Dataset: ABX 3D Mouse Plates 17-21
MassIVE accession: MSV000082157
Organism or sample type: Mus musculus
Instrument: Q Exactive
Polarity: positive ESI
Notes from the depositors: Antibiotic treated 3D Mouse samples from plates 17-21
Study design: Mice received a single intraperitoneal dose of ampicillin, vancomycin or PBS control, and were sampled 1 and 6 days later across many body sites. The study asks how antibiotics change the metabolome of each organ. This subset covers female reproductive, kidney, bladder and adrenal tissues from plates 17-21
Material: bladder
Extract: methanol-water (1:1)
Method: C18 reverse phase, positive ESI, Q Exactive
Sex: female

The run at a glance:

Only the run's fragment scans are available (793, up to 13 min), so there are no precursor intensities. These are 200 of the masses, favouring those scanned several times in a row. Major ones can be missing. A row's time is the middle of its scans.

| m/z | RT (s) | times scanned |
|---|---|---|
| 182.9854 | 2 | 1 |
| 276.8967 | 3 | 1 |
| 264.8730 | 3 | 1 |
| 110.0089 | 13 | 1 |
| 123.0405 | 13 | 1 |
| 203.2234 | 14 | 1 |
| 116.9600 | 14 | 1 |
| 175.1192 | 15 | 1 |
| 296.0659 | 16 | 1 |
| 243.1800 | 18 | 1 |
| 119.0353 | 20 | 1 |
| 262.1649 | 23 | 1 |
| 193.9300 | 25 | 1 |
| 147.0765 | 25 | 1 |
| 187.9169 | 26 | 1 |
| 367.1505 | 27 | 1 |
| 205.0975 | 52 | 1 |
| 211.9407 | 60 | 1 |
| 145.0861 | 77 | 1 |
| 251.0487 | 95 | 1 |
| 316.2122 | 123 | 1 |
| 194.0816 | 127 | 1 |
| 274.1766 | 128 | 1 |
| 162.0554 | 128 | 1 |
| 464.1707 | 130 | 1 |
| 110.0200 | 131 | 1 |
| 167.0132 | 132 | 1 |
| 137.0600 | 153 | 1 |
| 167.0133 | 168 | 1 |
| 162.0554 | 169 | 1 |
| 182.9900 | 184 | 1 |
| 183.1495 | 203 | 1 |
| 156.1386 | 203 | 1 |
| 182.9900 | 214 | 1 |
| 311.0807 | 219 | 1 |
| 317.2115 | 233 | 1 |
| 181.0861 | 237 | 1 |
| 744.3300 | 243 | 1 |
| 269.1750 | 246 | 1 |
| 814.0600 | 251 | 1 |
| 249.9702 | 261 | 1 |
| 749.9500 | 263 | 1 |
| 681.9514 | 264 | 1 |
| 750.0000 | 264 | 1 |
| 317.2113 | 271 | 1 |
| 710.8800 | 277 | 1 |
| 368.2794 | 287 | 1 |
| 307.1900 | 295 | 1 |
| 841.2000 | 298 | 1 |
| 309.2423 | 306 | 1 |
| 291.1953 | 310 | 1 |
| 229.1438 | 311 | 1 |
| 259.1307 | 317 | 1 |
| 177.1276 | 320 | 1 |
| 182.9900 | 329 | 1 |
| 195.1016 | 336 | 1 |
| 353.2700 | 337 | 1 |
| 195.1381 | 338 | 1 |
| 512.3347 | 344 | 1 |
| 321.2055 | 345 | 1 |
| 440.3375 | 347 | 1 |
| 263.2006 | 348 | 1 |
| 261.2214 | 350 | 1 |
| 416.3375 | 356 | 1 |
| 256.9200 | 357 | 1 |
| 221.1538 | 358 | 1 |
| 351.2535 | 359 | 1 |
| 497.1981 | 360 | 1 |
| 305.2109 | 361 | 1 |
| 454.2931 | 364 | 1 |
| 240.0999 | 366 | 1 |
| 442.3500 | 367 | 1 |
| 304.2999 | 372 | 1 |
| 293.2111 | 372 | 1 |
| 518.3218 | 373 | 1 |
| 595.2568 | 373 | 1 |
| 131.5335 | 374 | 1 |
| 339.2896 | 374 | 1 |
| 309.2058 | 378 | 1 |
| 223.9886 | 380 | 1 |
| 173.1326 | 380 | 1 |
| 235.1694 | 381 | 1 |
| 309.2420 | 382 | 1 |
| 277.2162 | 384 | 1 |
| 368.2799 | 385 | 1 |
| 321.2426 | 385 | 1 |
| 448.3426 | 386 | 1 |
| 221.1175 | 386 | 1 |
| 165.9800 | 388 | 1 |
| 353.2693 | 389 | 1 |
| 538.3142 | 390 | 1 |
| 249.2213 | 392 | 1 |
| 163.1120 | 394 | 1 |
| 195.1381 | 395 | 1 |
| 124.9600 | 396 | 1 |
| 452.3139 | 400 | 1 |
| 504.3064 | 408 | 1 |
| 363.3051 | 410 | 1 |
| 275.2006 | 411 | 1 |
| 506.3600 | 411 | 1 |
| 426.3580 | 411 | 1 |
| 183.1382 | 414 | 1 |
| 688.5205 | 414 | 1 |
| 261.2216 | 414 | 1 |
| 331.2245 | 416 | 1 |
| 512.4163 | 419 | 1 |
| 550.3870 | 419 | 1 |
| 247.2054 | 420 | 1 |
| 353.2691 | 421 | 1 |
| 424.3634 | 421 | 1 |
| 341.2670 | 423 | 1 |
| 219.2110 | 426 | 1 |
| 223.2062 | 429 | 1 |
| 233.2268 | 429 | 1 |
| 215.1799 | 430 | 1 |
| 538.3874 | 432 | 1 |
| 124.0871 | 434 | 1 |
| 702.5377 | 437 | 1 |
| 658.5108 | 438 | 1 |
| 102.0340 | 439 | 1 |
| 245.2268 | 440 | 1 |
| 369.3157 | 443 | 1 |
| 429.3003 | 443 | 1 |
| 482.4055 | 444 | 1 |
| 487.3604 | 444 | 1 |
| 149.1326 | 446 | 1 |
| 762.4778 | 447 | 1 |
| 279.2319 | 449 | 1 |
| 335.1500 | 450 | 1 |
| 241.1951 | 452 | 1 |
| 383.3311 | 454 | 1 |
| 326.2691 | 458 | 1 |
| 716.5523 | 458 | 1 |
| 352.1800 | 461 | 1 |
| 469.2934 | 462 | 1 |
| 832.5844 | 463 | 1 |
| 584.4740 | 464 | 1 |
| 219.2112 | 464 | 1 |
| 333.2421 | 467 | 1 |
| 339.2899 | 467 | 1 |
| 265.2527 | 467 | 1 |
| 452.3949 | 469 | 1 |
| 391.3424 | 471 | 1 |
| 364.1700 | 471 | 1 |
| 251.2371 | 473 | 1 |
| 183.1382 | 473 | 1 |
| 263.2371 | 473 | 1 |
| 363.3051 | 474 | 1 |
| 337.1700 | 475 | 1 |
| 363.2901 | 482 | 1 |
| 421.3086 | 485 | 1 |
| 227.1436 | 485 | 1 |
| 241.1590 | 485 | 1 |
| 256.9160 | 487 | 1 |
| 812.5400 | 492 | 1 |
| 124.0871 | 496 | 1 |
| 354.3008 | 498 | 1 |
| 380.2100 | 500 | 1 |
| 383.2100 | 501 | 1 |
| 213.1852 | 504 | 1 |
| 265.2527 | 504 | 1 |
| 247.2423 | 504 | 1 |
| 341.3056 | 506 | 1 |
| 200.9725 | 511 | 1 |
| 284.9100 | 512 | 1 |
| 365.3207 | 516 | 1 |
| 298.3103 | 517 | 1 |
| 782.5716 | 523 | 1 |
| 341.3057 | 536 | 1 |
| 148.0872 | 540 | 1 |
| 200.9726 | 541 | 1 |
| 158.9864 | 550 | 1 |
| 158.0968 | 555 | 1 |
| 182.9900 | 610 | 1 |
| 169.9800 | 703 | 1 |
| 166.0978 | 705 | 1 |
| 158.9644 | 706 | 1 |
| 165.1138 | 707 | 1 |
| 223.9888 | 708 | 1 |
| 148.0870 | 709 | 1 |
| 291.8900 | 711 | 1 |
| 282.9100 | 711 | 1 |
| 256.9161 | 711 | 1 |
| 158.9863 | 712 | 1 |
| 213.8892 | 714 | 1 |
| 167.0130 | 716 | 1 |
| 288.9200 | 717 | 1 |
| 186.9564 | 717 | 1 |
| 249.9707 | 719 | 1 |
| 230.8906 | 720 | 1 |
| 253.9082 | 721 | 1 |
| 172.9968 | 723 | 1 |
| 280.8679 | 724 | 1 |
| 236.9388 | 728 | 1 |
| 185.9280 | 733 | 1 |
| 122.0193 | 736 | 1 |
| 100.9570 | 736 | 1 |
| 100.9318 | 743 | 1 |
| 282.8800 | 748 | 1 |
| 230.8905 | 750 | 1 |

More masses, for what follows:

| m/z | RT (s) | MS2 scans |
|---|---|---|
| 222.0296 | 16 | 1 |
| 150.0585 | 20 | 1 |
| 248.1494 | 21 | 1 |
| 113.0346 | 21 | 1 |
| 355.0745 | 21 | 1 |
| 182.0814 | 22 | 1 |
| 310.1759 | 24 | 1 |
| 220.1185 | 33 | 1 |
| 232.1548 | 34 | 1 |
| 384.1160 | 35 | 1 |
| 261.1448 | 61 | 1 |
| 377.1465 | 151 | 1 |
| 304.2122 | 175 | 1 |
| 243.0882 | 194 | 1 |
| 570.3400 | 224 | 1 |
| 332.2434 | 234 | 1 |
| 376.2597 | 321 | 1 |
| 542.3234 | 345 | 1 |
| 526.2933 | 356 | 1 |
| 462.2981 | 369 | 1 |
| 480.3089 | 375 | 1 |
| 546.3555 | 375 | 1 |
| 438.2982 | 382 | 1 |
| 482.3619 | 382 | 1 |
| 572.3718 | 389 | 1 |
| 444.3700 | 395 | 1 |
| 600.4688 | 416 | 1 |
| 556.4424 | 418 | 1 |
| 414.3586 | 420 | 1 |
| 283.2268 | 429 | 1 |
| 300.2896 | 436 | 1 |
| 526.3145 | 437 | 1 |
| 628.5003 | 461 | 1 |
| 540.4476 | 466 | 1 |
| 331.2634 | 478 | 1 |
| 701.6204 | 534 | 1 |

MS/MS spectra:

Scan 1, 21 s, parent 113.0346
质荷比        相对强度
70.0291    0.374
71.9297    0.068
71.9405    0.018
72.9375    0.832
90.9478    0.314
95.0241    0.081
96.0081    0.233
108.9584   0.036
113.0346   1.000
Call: Likely Uracil, O=c1cc[nH]c(=O)[nH]1 (C4H4N2O2, [M+H]+).

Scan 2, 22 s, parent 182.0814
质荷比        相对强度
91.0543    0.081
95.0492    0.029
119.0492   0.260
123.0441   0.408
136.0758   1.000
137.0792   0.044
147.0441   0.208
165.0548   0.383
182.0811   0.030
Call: C9H11NO3, seen as [M+H]+. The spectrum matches Tyrosine, c1cc(O)ccc1CC(N)C(=O)O (MSI level 2). A positional isomer or stereoisomer could give the same spectrum. Belongs to Organic acids and derivatives / Carboxylic acids and derivatives.
Fragment ions: 182.0811 = precursor; 165.0548 = C9H9O3+; 147.0441 = C9H7O2+; 136.0758 = C8H10NO+; 123.0441 = C7H7O2+; 119.0492 = C8H7O+; 95.0492 = C6H7O+; 91.0543 = C7H7+

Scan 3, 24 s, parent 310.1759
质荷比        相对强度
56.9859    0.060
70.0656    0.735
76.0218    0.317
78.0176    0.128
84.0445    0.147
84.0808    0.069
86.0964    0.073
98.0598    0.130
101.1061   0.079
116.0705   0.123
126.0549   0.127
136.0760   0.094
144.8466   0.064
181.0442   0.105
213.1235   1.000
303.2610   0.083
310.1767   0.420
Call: Likely Pro-Pro-Pro, O=C(O)C1CCCN1C(=O)C1CCCN1C(=O)C1CCCN1 or a close isomer (C15H23N3O4, [M+H]+). Likely class: Polypeptides.
Fragment ions: 310.1767 = precursor; 213.1235 = C10H17N2O3+; 136.0760 = C8H10NO+; 126.0549 = C6H8NO2+; 116.0705 = C5H10NO2+; 98.0598 = C5H8NO+; 86.0964 = C5H12N+; 84.0808 = C5H10N+; 84.0445 = C4H6NO+; 70.0656 = C4H8N+

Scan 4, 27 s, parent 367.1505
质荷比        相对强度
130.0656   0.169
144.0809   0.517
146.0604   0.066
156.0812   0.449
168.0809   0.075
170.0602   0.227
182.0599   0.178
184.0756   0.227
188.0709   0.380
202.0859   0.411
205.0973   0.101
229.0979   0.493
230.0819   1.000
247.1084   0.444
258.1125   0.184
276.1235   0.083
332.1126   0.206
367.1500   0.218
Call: Likely 1-beta-D-Glucopyranosyl-L-tryptophan, NC(Cc1cn(C2OC(CO)C(O)C(O)C2O)c2ccccc12)C(=O)O or a close isomer (C17H22N2O7, [M+H]+).
Fragment ions: 367.1500 = precursor; 332.1126 = C17H18NO6+; 276.1235 = C15H18NO4+; 258.1125 = C15H16NO3+; 247.1084 = C13H15N2O3+; 230.0819 = C13H12NO3+; 229.0979 = C13H13N2O2+; 205.0973 = C11H13N2O2+; 202.0859 = C12H12NO2+; 188.0709 = C11H10NO2+; 184.0756 = C12H10NO+; 182.0599 = C12H8NO+; 170.0602 = C11H8NO+; 168.0809 = C12H10N+; 156.0812 = C11H10N+; 146.0604 = C9H8NO+; 144.0809 = C10H10N+; 130.0656 = C9H8N+

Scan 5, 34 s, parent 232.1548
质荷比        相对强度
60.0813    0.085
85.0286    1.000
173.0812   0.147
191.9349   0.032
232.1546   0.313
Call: CAR 4:0, C11H21NO4, [M+H]+; acylcarnitine by its class-specific fragments. Branching and the place of the chain on the backbone are not determined.
Fragment ions: 232.1546 = precursor; 173.0812 = C8H13O4+; 85.0286 = C4H5O2+; 60.0813 = C3H10N+

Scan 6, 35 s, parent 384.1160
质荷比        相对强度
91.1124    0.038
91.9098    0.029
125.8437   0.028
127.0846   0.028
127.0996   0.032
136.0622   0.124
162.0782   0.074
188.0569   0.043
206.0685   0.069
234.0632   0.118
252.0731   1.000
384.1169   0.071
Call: S-N6-succinyladenosine, C14H17N5O8, [M+H]+, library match (level 2). SMILES O=C(O)CC(Nc1ncnc2c1ncn2C1OC(CO)C(O)C1O)C(=O)O. Compound class: Purine nucleosides.
Fragment ions: 384.1169 = precursor; 252.0731 = C9H10N5O4+ (piece *n1cnc2c(NC(CC(=O)O)C(=O)O)ncnc21); 234.0632 = C9H8N5O3+; 188.0569 = C8H6N5O+; 162.0782 = C7H8N5+; 136.0622 = C5H6N5+ protonated adenine

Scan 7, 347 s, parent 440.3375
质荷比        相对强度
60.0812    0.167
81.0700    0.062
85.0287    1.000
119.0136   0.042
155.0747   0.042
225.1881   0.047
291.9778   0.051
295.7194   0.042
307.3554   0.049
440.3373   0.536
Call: [M+H]+ of CAR 18:2;O, C25H45NO5 (rule-based lipid annotation). The places of the oxygens and of any double bond are not determined.
Fragment ions: 440.3373 = precursor; 85.0287 = C4H5O2+; 81.0700 = C6H9+; 60.0812 = C3H10N+

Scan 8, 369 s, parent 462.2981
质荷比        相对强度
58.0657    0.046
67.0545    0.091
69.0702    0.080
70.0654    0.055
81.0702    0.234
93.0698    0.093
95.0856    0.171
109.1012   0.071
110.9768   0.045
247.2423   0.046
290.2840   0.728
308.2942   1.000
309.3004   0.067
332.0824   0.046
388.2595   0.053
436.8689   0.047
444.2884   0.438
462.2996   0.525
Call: Likely the lipid LPE O-18:3 (C23H44NO6P, [M+H]+).
Fragment ions: 462.2996 = precursor; 444.2884 = C23H43NO5P+; 308.2942 = C20H38NO+; 290.2840 = C20H36N+; 247.2423 = C18H31+; 109.1012 = C8H13+; 95.0856 = C7H11+; 93.0698 = C7H9+; 81.0702 = C6H9+; 70.0654 = C4H8N+; 69.0702 = C5H9+; 67.0545 = C5H7+; 58.0657 = C3H8N+

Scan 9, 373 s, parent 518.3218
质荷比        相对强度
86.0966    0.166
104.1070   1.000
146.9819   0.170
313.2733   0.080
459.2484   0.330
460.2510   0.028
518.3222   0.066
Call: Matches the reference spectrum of LPC 16:0: C24H50NO7P, ion [M+Na]+. Branching and the place of the chain on the backbone are not determined. (lysophosphatidylcholine).
Fragment ions: 518.3222 = precursor; 459.2484 = C21H41NaO7P+; 313.2733 = C19H37O3+; 146.9819 = C2H5NaO4P+; 104.1070 = C5H14NO+; 86.0966 = C5H12N+

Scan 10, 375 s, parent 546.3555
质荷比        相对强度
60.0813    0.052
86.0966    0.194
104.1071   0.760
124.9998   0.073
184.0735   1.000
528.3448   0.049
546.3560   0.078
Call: Fragments are those of a lysophosphatidylcholine. Mass fits LPC 20:3, C28H52NO7P, as [M+H]+.
Fragment ions: 546.3560 = precursor; 528.3448 = C28H51NO6P+; 184.0735 = C5H15NO4P+; 124.9998 = C2H6O4P+; 104.1071 = C5H14NO+; 86.0966 = C5H12N+; 60.0813 = C3H10N+

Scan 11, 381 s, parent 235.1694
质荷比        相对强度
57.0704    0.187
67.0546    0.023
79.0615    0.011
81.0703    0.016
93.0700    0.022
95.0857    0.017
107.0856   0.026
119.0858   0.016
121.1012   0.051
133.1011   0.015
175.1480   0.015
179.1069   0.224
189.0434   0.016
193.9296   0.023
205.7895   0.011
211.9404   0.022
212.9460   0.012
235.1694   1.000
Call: Likely 3,5-Ditert-butyl-4-hydroxybenzaldehyde, CC(C)(C)c1cc(C=O)cc(C(C)(C)C)c1O (C15H22O2, [M+H]+).
Chance of each structure for C15H22O2 [M+H]+: 3,5-Ditert-butyl-4-hydroxybenzaldehyde, CC(C)(C)c1cc(C=O)cc(C(C)(C)C)c1O: 0.83; 3,5-Di-tert-butylsalicylaldehyde, CC(C)(C)c1cc(C=O)c(O)c(C(C)(C)C)c1: 0.06; none of these: 0.11
Fragment ions: 235.1694 = precursor; 179.1069 = C11H15O2+ (piece *c1cc(C=O)cc(C(C)(C)C)c1O); 175.1480 = C13H19+; 133.1011 = C10H13+; 121.1012 = C9H13+; 119.0858 = C9H11+; 107.0856 = C8H11+; 95.0857 = C7H11+; 93.0700 = C7H9+; 81.0703 = C6H9+; 67.0546 = C5H7+; 57.0704 = C4H9+ (piece *C(C)(C)C)

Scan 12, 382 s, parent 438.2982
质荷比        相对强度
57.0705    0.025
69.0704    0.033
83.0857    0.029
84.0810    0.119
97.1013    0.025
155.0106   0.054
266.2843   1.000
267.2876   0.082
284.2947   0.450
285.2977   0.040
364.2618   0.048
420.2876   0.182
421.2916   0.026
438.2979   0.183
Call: C21H44NO6P, seen as [M+H]+: LPE O-16:1. Compound class: ether lysophosphatidylethanolamine.
Fragment ions: 438.2979 = precursor; 420.2876 = C21H43NO5P+; 364.2618 = C18H39NO4P+; 284.2947 = C18H38NO+; 266.2843 = C18H36N+; 155.0106 = C3H8O5P+; 97.1013 = C7H13+; 84.0810 = C5H10N+; 83.0857 = C6H11+

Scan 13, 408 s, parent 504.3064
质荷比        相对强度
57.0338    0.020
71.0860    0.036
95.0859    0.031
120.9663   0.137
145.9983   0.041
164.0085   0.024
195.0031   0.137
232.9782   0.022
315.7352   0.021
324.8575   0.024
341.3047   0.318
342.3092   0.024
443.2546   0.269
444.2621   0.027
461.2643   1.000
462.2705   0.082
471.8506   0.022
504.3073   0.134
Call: LPE 18:0, C23H48NO7P, [M+Na]+ (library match). The spectrum gives chain length, not branching or attachment site. (lysophosphatidylethanolamine).
Fragment ions: 504.3073 = precursor; 461.2643 = C21H43NaO7P+; 443.2546 = C21H41NaO6P+; 341.3047 = C21H41O3+; 195.0031 = C3H9NaO6P+; 164.0085 = C2H8NNaO4P+; 145.9983 = C2H6NNaO3P+

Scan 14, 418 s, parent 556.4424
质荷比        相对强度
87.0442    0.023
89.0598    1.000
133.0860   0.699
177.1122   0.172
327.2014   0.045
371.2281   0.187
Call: Likely Octaethylene glycol monododecyl ether, CCCCCCCCCCCCOCCOCCOCCOCCOCCOCCOCCOCCO or a close isomer (C28H58O9, [M+NH4]+). Likely class: Organooxygen compounds.
Fragment ions: 371.2281 = C16H35O9+; 327.2014 = C14H31O8+; 177.1122 = C8H17O4+; 133.0860 = C6H13O3+; 89.0598 = C4H9O2+

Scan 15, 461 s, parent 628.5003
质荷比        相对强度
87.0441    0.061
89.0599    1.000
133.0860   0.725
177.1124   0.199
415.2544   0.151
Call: Tentatively CCCCCCCCCCCCCCOCCOCCOCCOCCOCCOCCOCCOCCOCCO or a related isomer (C32H66O10, [M+NH4]+). Likely class: Organooxygen compounds.
Fragment ions: 415.2544 = C18H39O10+; 177.1124 = C8H17O4+; 133.0860 = C6H13O3+; 89.0599 = C4H9O2+; 87.0441 = C4H7O2+

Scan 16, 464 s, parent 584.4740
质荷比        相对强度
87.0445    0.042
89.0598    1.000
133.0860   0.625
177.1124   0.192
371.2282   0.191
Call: Tentatively CCCCCCCCCCCCCCOCCOCCOCCOCCOCCOCCOCCOCCO or a related isomer (C30H62O9, [M+NH4]+). Likely class: Organooxygen compounds.
Fragment ions: 371.2282 = C16H35O9+; 177.1124 = C8H17O4+; 133.0860 = C6H13O3+; 89.0598 = C4H9O2+; 87.0445 = C4H7O2+

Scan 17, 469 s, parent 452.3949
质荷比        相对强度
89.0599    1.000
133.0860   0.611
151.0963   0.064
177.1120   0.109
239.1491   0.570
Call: Likely CCCCCCCCCCCCCCOCCOCCOCCOCCOCCO or a close isomer (C24H50O6, [M+NH4]+). Likely class: Organooxygen compounds.
Fragment ions: 239.1491 = C10H23O6+; 151.0963 = C6H15O4+

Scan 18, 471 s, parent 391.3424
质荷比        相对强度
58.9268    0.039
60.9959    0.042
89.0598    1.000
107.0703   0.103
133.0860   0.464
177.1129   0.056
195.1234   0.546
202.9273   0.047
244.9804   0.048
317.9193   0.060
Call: Likely 2-[2-[2-(2-tetradecoxyethoxy)ethoxy]ethoxy]ethanol, CCCCCCCCCCCCCCOCCOCCOCCOCCO or a close isomer (C22H46O5, [M+H]+). Likely class: Organooxygen compounds.
Fragment ions: 195.1234 = C8H19O5+; 107.0703 = C4H11O3+

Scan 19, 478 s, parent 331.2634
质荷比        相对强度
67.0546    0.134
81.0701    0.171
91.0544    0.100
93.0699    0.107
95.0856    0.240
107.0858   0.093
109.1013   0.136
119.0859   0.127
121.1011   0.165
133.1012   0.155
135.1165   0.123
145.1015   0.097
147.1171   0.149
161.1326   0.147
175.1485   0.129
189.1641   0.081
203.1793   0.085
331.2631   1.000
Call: Tentatively the lipid FA 22:4;O (C22H36O3, [M+H-H2O]+).
Fragment ions: 331.2631 = precursor; 203.1793 = C15H23+; 189.1641 = C14H21+; 175.1485 = C13H19+; 161.1326 = C12H17+; 147.1171 = C11H15+; 145.1015 = C11H13+; 135.1165 = C10H15+; 133.1012 = C10H13+; 121.1011 = C9H13+; 119.0859 = C9H11+; 109.1013 = C8H13+; 107.0858 = C8H11+; 95.0856 = C7H11+; 93.0699 = C7H9+; 91.0544 = C7H7+; 81.0701 = C6H9+; 67.0546 = C5H7+

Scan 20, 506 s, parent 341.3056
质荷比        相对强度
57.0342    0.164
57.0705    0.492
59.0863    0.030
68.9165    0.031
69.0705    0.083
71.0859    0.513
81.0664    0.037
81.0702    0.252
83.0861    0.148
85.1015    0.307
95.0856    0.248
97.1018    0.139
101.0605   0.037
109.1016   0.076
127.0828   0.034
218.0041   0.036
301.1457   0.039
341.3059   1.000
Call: Likely the lipid MG 18:0 (C21H42O4, [M+H-H2O]+).
Fragment ions: 341.3059 = precursor; 109.1016 = C8H13+; 101.0605 = C5H9O2+; 97.1018 = C7H13+; 95.0856 = C7H11+; 85.1015 = C6H13+; 83.0861 = C6H11+; 81.0702 = C6H9+; 71.0859 = C5H11+; 69.0705 = C5H9+; 59.0863 = C4H11+; 57.0705 = C4H9+; 57.0342 = C3H5O+

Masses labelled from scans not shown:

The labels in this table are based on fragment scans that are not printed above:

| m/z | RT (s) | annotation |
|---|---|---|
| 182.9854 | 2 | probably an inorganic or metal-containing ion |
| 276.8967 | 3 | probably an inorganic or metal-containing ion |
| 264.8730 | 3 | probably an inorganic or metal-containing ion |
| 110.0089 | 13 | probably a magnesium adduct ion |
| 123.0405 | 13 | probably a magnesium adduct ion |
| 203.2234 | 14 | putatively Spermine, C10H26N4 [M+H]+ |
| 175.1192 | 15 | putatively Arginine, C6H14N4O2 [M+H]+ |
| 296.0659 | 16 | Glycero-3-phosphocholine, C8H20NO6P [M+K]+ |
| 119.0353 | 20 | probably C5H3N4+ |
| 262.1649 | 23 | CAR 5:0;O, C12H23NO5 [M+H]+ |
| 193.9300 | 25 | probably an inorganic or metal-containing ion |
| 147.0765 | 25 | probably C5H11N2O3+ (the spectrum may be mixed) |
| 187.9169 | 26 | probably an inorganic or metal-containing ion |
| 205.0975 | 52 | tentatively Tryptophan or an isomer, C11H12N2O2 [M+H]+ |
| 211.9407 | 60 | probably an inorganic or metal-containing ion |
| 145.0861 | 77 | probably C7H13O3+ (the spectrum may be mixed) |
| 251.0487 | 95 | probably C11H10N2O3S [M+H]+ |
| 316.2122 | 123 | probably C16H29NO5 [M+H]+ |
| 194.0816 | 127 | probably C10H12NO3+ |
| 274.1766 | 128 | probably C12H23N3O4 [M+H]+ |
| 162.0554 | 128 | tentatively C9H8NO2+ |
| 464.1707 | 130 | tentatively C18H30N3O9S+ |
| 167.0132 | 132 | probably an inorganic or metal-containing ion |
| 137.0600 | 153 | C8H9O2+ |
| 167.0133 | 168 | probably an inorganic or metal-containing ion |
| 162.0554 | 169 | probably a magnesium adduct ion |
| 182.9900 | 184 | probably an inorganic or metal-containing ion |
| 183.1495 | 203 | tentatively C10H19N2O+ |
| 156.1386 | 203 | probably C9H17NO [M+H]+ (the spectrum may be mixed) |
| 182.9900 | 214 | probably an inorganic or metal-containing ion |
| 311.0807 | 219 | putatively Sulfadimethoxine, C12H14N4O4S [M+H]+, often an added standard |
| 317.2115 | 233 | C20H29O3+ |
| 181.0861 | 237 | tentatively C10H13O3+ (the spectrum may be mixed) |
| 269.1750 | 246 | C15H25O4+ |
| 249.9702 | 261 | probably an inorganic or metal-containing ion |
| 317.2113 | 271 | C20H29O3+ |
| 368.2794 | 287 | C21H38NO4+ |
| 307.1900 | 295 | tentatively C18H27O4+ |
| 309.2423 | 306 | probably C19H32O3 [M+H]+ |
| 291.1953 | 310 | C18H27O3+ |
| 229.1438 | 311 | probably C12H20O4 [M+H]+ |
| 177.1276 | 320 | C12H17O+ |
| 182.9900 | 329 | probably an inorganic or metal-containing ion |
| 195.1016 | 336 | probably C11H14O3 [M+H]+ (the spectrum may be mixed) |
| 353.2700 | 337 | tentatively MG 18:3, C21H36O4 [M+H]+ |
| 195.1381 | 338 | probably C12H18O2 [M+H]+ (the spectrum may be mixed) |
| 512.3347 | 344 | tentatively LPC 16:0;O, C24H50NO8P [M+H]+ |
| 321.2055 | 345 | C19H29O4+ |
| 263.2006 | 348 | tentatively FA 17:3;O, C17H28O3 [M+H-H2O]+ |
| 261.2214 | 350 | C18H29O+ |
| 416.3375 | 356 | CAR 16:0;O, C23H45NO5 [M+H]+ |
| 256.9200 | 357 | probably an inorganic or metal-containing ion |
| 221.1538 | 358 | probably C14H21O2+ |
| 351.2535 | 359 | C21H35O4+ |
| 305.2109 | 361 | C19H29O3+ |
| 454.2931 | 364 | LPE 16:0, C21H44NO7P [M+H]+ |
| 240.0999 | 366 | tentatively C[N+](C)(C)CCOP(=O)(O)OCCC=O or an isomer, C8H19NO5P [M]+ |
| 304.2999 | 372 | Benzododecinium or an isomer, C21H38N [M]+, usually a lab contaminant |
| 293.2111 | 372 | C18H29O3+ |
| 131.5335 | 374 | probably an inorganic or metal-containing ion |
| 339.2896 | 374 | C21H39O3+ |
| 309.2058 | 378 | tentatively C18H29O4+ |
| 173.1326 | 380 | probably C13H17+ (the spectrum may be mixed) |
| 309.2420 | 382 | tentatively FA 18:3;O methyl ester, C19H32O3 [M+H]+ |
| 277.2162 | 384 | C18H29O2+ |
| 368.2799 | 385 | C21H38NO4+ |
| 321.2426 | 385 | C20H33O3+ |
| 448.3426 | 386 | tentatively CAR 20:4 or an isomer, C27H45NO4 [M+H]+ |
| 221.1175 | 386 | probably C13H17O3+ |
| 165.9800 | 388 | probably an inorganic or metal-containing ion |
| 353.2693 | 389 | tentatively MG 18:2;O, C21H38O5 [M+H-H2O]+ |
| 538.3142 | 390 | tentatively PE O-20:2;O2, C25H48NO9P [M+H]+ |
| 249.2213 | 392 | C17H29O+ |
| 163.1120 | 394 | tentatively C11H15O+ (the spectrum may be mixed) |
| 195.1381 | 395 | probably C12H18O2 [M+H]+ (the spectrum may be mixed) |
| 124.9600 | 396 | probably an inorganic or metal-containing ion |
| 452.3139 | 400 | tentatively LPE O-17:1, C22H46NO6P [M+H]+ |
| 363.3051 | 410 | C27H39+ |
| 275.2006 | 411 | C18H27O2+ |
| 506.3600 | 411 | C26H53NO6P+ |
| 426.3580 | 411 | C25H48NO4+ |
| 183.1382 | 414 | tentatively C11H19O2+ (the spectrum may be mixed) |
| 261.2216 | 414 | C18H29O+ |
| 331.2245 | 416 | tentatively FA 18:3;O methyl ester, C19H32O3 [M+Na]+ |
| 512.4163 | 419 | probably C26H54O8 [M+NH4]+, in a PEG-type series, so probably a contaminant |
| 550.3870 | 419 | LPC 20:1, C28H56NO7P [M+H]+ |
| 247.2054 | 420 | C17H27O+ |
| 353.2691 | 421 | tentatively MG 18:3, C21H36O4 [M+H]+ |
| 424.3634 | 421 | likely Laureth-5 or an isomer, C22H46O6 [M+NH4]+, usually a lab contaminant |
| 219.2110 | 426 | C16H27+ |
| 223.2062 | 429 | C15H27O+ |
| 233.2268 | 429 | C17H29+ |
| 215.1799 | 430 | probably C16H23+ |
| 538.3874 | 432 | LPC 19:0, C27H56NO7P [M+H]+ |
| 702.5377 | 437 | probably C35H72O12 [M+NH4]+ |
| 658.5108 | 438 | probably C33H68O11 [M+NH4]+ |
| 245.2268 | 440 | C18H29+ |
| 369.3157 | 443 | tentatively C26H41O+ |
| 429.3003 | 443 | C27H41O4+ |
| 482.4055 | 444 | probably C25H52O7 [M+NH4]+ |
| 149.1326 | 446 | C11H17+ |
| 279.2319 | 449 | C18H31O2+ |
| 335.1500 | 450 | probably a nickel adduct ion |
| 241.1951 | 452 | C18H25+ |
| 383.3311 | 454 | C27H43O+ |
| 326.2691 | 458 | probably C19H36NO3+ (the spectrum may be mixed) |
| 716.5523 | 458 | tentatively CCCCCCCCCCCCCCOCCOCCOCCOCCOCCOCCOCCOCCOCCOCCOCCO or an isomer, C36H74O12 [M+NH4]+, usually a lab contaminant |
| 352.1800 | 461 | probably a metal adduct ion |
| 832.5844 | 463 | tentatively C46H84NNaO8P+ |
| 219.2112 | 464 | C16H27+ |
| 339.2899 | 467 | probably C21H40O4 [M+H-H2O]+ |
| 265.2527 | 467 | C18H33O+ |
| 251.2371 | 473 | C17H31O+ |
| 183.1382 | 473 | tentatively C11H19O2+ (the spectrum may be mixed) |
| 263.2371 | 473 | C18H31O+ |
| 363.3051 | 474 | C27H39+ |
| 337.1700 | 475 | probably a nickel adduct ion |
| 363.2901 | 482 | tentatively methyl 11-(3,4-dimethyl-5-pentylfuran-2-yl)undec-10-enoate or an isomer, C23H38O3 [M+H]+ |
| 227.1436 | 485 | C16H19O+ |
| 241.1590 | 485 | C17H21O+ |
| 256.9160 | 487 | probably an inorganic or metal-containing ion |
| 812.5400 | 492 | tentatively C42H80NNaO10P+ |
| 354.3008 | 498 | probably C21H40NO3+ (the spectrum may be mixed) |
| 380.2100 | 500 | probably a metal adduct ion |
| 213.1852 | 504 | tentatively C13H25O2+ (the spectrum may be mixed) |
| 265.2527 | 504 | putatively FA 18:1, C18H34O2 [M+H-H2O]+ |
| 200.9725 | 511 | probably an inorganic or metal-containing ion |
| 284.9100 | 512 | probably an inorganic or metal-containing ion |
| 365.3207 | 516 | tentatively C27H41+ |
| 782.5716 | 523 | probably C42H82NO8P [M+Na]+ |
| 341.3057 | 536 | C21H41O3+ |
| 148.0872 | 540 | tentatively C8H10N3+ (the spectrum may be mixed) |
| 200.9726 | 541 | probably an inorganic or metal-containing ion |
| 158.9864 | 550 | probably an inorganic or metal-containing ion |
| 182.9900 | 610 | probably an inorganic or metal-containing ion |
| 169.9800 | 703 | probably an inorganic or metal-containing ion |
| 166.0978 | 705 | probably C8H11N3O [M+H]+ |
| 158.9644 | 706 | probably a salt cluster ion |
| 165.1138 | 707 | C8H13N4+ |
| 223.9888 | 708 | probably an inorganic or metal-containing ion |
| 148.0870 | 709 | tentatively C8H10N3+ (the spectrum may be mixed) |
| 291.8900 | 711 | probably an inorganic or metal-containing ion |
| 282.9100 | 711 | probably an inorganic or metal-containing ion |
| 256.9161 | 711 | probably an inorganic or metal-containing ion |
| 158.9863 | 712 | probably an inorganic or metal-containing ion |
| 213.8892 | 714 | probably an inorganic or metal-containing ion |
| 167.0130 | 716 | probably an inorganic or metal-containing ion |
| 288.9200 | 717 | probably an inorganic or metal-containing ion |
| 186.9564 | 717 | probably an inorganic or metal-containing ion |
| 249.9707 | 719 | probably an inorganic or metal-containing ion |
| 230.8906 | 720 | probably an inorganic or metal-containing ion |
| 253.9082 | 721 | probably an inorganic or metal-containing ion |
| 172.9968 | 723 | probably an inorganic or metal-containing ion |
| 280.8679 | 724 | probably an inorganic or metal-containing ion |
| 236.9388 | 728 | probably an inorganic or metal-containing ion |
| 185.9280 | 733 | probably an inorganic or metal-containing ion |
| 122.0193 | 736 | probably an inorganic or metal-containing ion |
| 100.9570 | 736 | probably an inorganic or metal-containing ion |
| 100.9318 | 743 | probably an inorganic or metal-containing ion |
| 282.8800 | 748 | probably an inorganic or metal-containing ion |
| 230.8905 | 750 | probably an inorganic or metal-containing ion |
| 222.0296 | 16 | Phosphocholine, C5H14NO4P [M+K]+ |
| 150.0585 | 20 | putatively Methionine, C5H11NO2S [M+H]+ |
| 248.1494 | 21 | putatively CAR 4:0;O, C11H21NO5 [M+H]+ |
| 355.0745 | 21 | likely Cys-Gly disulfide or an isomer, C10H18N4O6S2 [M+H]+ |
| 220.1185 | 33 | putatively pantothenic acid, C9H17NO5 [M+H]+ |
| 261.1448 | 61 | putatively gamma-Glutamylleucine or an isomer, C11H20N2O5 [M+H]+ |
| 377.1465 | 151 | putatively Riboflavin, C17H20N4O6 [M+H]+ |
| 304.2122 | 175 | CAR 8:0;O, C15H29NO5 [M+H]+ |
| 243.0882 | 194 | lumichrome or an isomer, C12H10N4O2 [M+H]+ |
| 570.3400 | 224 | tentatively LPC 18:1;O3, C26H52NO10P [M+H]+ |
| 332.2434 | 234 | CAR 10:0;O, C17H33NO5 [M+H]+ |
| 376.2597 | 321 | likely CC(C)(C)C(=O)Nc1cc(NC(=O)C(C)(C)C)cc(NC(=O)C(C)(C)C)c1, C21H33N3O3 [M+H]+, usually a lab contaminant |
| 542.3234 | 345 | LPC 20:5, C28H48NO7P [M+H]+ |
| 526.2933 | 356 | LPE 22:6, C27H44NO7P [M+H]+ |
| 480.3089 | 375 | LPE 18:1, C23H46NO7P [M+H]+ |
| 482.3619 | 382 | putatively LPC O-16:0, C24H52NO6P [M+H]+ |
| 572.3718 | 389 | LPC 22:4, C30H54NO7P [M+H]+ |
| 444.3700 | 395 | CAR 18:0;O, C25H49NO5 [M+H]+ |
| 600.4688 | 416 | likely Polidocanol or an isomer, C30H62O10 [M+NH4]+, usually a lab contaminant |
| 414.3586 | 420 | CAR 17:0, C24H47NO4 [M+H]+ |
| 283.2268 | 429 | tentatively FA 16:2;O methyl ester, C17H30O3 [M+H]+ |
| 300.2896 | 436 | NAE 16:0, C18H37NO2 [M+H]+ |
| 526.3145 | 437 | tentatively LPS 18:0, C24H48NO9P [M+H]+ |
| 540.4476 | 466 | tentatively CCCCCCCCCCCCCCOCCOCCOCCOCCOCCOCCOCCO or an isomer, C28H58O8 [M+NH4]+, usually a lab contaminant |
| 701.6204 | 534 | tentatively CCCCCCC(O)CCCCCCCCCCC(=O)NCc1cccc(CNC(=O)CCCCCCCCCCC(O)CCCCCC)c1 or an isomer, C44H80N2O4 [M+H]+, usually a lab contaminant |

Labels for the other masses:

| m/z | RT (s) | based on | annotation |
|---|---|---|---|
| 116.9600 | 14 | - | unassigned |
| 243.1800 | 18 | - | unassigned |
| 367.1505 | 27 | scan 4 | likely 1-beta-D-Glucopyranosyl-L-tryptophan or an isomer, C17H22N2O7 [M+H]+ |
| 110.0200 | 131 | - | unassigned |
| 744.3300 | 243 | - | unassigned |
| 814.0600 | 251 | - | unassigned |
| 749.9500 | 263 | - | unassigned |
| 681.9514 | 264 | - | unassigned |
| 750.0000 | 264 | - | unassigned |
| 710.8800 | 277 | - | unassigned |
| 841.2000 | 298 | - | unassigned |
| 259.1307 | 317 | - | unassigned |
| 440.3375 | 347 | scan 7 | CAR 18:2;O, C25H45NO5 [M+H]+ |
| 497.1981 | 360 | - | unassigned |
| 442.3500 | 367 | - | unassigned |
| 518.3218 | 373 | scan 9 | putatively LPC 16:0, C24H50NO7P [M+Na]+ |
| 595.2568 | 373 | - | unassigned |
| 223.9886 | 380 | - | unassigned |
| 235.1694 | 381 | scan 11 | likely 3,5-Ditert-butyl-4-hydroxybenzaldehyde, C15H22O2 [M+H]+, usually a lab contaminant |
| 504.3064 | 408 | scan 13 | putatively LPE 18:0, C23H48NO7P [M+Na]+ |
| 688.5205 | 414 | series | probably a PEG-type polymer or detergent, in a series with steps of C2H4O |
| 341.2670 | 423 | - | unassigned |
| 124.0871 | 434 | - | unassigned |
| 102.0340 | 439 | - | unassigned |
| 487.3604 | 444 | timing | probably [M+Na]+ of the molecule that gives 482.4055 (C25H52O7) |
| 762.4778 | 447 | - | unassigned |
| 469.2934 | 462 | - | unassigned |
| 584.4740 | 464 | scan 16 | tentatively CCCCCCCCCCCCCCOCCOCCOCCOCCOCCOCCOCCOCCO or an isomer, C30H62O9 [M+NH4]+, usually a lab contaminant |
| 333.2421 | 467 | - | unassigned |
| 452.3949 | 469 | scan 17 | likely CCCCCCCCCCCCCCOCCOCCOCCOCCOCCO or an isomer, C24H50O6 [M+NH4]+, usually a lab contaminant |
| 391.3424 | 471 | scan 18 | likely 2-[2-[2-(2-tetradecoxyethoxy)ethoxy]ethoxy]ethanol or an isomer, C22H46O5 [M+H]+, usually a lab contaminant |
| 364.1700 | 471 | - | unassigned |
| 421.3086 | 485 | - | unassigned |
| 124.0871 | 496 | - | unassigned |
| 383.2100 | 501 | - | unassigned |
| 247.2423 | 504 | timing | probably [M+H-2H2O]+ of the molecule that gives 265.2527 (putatively FA 18:1) |
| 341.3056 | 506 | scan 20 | likely MG 18:0, C21H42O4 [M+H-H2O]+ |
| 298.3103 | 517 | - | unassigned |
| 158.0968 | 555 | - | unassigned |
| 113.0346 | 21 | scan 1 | likely Uracil, C4H4N2O2 [M+H]+ |
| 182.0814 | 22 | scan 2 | putatively Tyrosine, C9H11NO3 [M+H]+ |
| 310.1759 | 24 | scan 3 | likely Pro-Pro-Pro or an isomer, C15H23N3O4 [M+H]+ |
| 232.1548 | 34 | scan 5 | CAR 4:0, C11H21NO4 [M+H]+ |
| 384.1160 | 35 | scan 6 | putatively S-N6-succinyladenosine, C14H17N5O8 [M+H]+ |
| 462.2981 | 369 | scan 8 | likely LPE O-18:3, C23H44NO6P [M+H]+ |
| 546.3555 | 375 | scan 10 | LPC 20:3, C28H52NO7P [M+H]+ |
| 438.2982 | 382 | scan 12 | putatively LPE O-16:1, C21H44NO6P [M+H]+ |
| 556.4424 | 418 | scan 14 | likely Octaethylene glycol monododecyl ether or an isomer, C28H58O9 [M+NH4]+, usually a lab contaminant |
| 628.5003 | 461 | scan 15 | tentatively CCCCCCCCCCCCCCOCCOCCOCCOCCOCCOCCOCCOCCOCCO or an isomer, C32H66O10 [M+NH4]+, usually a lab contaminant |
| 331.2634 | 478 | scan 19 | tentatively FA 22:4;O, C22H36O3 [M+H-H2O]+ |

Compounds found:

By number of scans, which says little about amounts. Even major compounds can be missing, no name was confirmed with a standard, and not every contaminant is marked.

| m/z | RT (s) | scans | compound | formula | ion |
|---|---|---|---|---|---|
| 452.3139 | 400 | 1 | tentatively LPE O-17:1 | C22H46NO6P | [M+H]+ |
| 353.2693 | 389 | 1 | tentatively MG 18:2;O | C21H38O5 | [M+H-H2O]+ |
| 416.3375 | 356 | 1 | CAR 16:0;O | C23H45NO5 | [M+H]+ |
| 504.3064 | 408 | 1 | putatively LPE 18:0 | C23H48NO7P | [M+Na]+ |
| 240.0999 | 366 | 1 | tentatively C[N+](C)(C)CCOP(=O)(O)OCCC=O or an isomer | C8H19NO5P | [M]+ |
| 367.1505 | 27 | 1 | likely 1-beta-D-Glucopyranosyl-L-tryptophan or an isomer | C17H22N2O7 | [M+H]+ |
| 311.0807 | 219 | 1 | putatively Sulfadimethoxine, often an added standard | C12H14N4O4S | [M+H]+ |
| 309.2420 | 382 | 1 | tentatively FA 18:3;O methyl ester | C19H32O3 | [M+H]+ |
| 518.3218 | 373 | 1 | putatively LPC 16:0 | C24H50NO7P | [M+Na]+ |
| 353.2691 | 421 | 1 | tentatively MG 18:3 | C21H36O4 | [M+H]+ |
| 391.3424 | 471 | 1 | likely 2-[2-[2-(2-tetradecoxyethoxy)ethoxy]ethoxy]ethanol or an isomer, usually a lab contaminant | C22H46O5 | [M+H]+ |
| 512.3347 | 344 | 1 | tentatively LPC 16:0;O | C24H50NO8P | [M+H]+ |
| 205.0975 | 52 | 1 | tentatively Tryptophan or an isomer | C11H12N2O2 | [M+H]+ |
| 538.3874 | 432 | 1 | LPC 19:0 | C27H56NO7P | [M+H]+ |
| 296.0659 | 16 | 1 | Glycero-3-phosphocholine | C8H20NO6P | [M+K]+ |
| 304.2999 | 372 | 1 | Benzododecinium or an isomer, usually a lab contaminant | C21H38N | [M]+ |
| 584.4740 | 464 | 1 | tentatively CCCCCCCCCCCCCCOCCOCCOCCOCCOCCOCCOCCOCCO or an isomer, usually a lab contaminant | C30H62O9 | [M+NH4]+ |
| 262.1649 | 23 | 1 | CAR 5:0;O | C12H23NO5 | [M+H]+ |
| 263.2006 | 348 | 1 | tentatively FA 17:3;O | C17H28O3 | [M+H-H2O]+ |
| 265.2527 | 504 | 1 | putatively FA 18:1 | C18H34O2 | [M+H-H2O]+ |
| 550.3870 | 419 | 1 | LPC 20:1 | C28H56NO7P | [M+H]+ |
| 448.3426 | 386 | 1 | tentatively CAR 20:4 or an isomer | C27H45NO4 | [M+H]+ |
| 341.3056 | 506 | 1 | likely MG 18:0 | C21H42O4 | [M+H-H2O]+ |
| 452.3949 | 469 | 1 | likely CCCCCCCCCCCCCCOCCOCCOCCOCCOCCO or an isomer, usually a lab contaminant | C24H50O6 | [M+NH4]+ |
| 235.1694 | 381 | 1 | likely 3,5-Ditert-butyl-4-hydroxybenzaldehyde, usually a lab contaminant | C15H22O2 | [M+H]+ |
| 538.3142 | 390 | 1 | tentatively PE O-20:2;O2 | C25H48NO9P | [M+H]+ |
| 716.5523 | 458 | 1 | tentatively CCCCCCCCCCCCCCOCCOCCOCCOCCOCCOCCOCCOCCOCCOCCOCCO or an isomer, usually a lab contaminant | C36H74O12 | [M+NH4]+ |
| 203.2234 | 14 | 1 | putatively Spermine | C10H26N4 | [M+H]+ |
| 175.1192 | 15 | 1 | putatively Arginine | C6H14N4O2 | [M+H]+ |
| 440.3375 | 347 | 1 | CAR 18:2;O | C25H45NO5 | [M+H]+ |
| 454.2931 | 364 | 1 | LPE 16:0 | C21H44NO7P | [M+H]+ |
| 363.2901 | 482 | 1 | tentatively methyl 11-(3,4-dimethyl-5-pentylfuran-2-yl)undec-10-enoate or an isomer | C23H38O3 | [M+H]+ |
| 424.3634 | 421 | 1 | likely Laureth-5 or an isomer, usually a lab contaminant | C22H46O6 | [M+NH4]+ |
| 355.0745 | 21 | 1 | likely Cys-Gly disulfide or an isomer | C10H18N4O6S2 | [M+H]+ |
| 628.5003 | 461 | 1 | tentatively CCCCCCCCCCCCCCOCCOCCOCCOCCOCCOCCOCCOCCOCCO or an isomer, usually a lab contaminant | C32H66O10 | [M+NH4]+ |
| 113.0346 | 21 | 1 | likely Uracil | C4H4N2O2 | [M+H]+ |
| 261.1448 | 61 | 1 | putatively gamma-Glutamylleucine or an isomer | C11H20N2O5 | [M+H]+ |
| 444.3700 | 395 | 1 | CAR 18:0;O | C25H49NO5 | [M+H]+ |
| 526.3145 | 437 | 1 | tentatively LPS 18:0 | C24H48NO9P | [M+H]+ |
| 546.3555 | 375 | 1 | LPC 20:3 | C28H52NO7P | [M+H]+ |
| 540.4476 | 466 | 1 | tentatively CCCCCCCCCCCCCCOCCOCCOCCOCCOCCOCCOCCO or an isomer, usually a lab contaminant | C28H58O8 | [M+NH4]+ |
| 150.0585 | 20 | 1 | putatively Methionine | C5H11NO2S | [M+H]+ |
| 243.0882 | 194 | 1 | lumichrome or an isomer | C12H10N4O2 | [M+H]+ |
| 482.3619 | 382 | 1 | putatively LPC O-16:0 | C24H52NO6P | [M+H]+ |
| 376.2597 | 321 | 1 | likely CC(C)(C)C(=O)Nc1cc(NC(=O)C(C)(C)C)cc(NC(=O)C(C)(C)C)c1, usually a lab contaminant | C21H33N3O3 | [M+H]+ |
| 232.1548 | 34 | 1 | CAR 4:0 | C11H21NO4 | [M+H]+ |
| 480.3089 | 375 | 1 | LPE 18:1 | C23H46NO7P | [M+H]+ |
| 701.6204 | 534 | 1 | tentatively CCCCCCC(O)CCCCCCCCCCC(=O)NCc1cccc(CNC(=O)CCCCCCCCCCC(O)CCCCCC)c1 or an isomer, usually a lab contaminant | C44H80N2O4 | [M+H]+ |
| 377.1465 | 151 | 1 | putatively Riboflavin | C17H20N4O6 | [M+H]+ |
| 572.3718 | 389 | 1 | LPC 22:4 | C30H54NO7P | [M+H]+ |
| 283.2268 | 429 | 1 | tentatively FA 16:2;O methyl ester | C17H30O3 | [M+H]+ |
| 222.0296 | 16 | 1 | Phosphocholine | C5H14NO4P | [M+K]+ |
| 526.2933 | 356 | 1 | LPE 22:6 | C27H44NO7P | [M+H]+ |
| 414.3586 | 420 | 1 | CAR 17:0 | C24H47NO4 | [M+H]+ |
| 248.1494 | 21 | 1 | putatively CAR 4:0;O | C11H21NO5 | [M+H]+ |
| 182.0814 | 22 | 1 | putatively Tyrosine | C9H11NO3 | [M+H]+ |
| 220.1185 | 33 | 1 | putatively pantothenic acid | C9H17NO5 | [M+H]+ |
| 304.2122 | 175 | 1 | CAR 8:0;O | C15H29NO5 | [M+H]+ |
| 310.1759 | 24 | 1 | likely Pro-Pro-Pro or an isomer | C15H23N3O4 | [M+H]+ |
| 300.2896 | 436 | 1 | NAE 16:0 | C18H37NO2 | [M+H]+ |
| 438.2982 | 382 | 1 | putatively LPE O-16:1 | C21H44NO6P | [M+H]+ |
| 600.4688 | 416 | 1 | likely Polidocanol or an isomer, usually a lab contaminant | C30H62O10 | [M+NH4]+ |
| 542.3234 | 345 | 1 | LPC 20:5 | C28H48NO7P | [M+H]+ |
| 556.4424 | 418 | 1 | likely Octaethylene glycol monododecyl ether or an isomer, usually a lab contaminant | C28H58O9 | [M+NH4]+ |
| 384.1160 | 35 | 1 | putatively S-N6-succinyladenosine | C14H17N5O8 | [M+H]+ |
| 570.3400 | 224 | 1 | tentatively LPC 18:1;O3 | C26H52NO10P | [M+H]+ |
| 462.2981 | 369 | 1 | likely LPE O-18:3 | C23H44NO6P | [M+H]+ |
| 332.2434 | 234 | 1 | CAR 10:0;O | C17H33NO5 | [M+H]+ |
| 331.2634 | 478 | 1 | tentatively FA 22:4;O | C22H36O3 | [M+H-H2O]+ |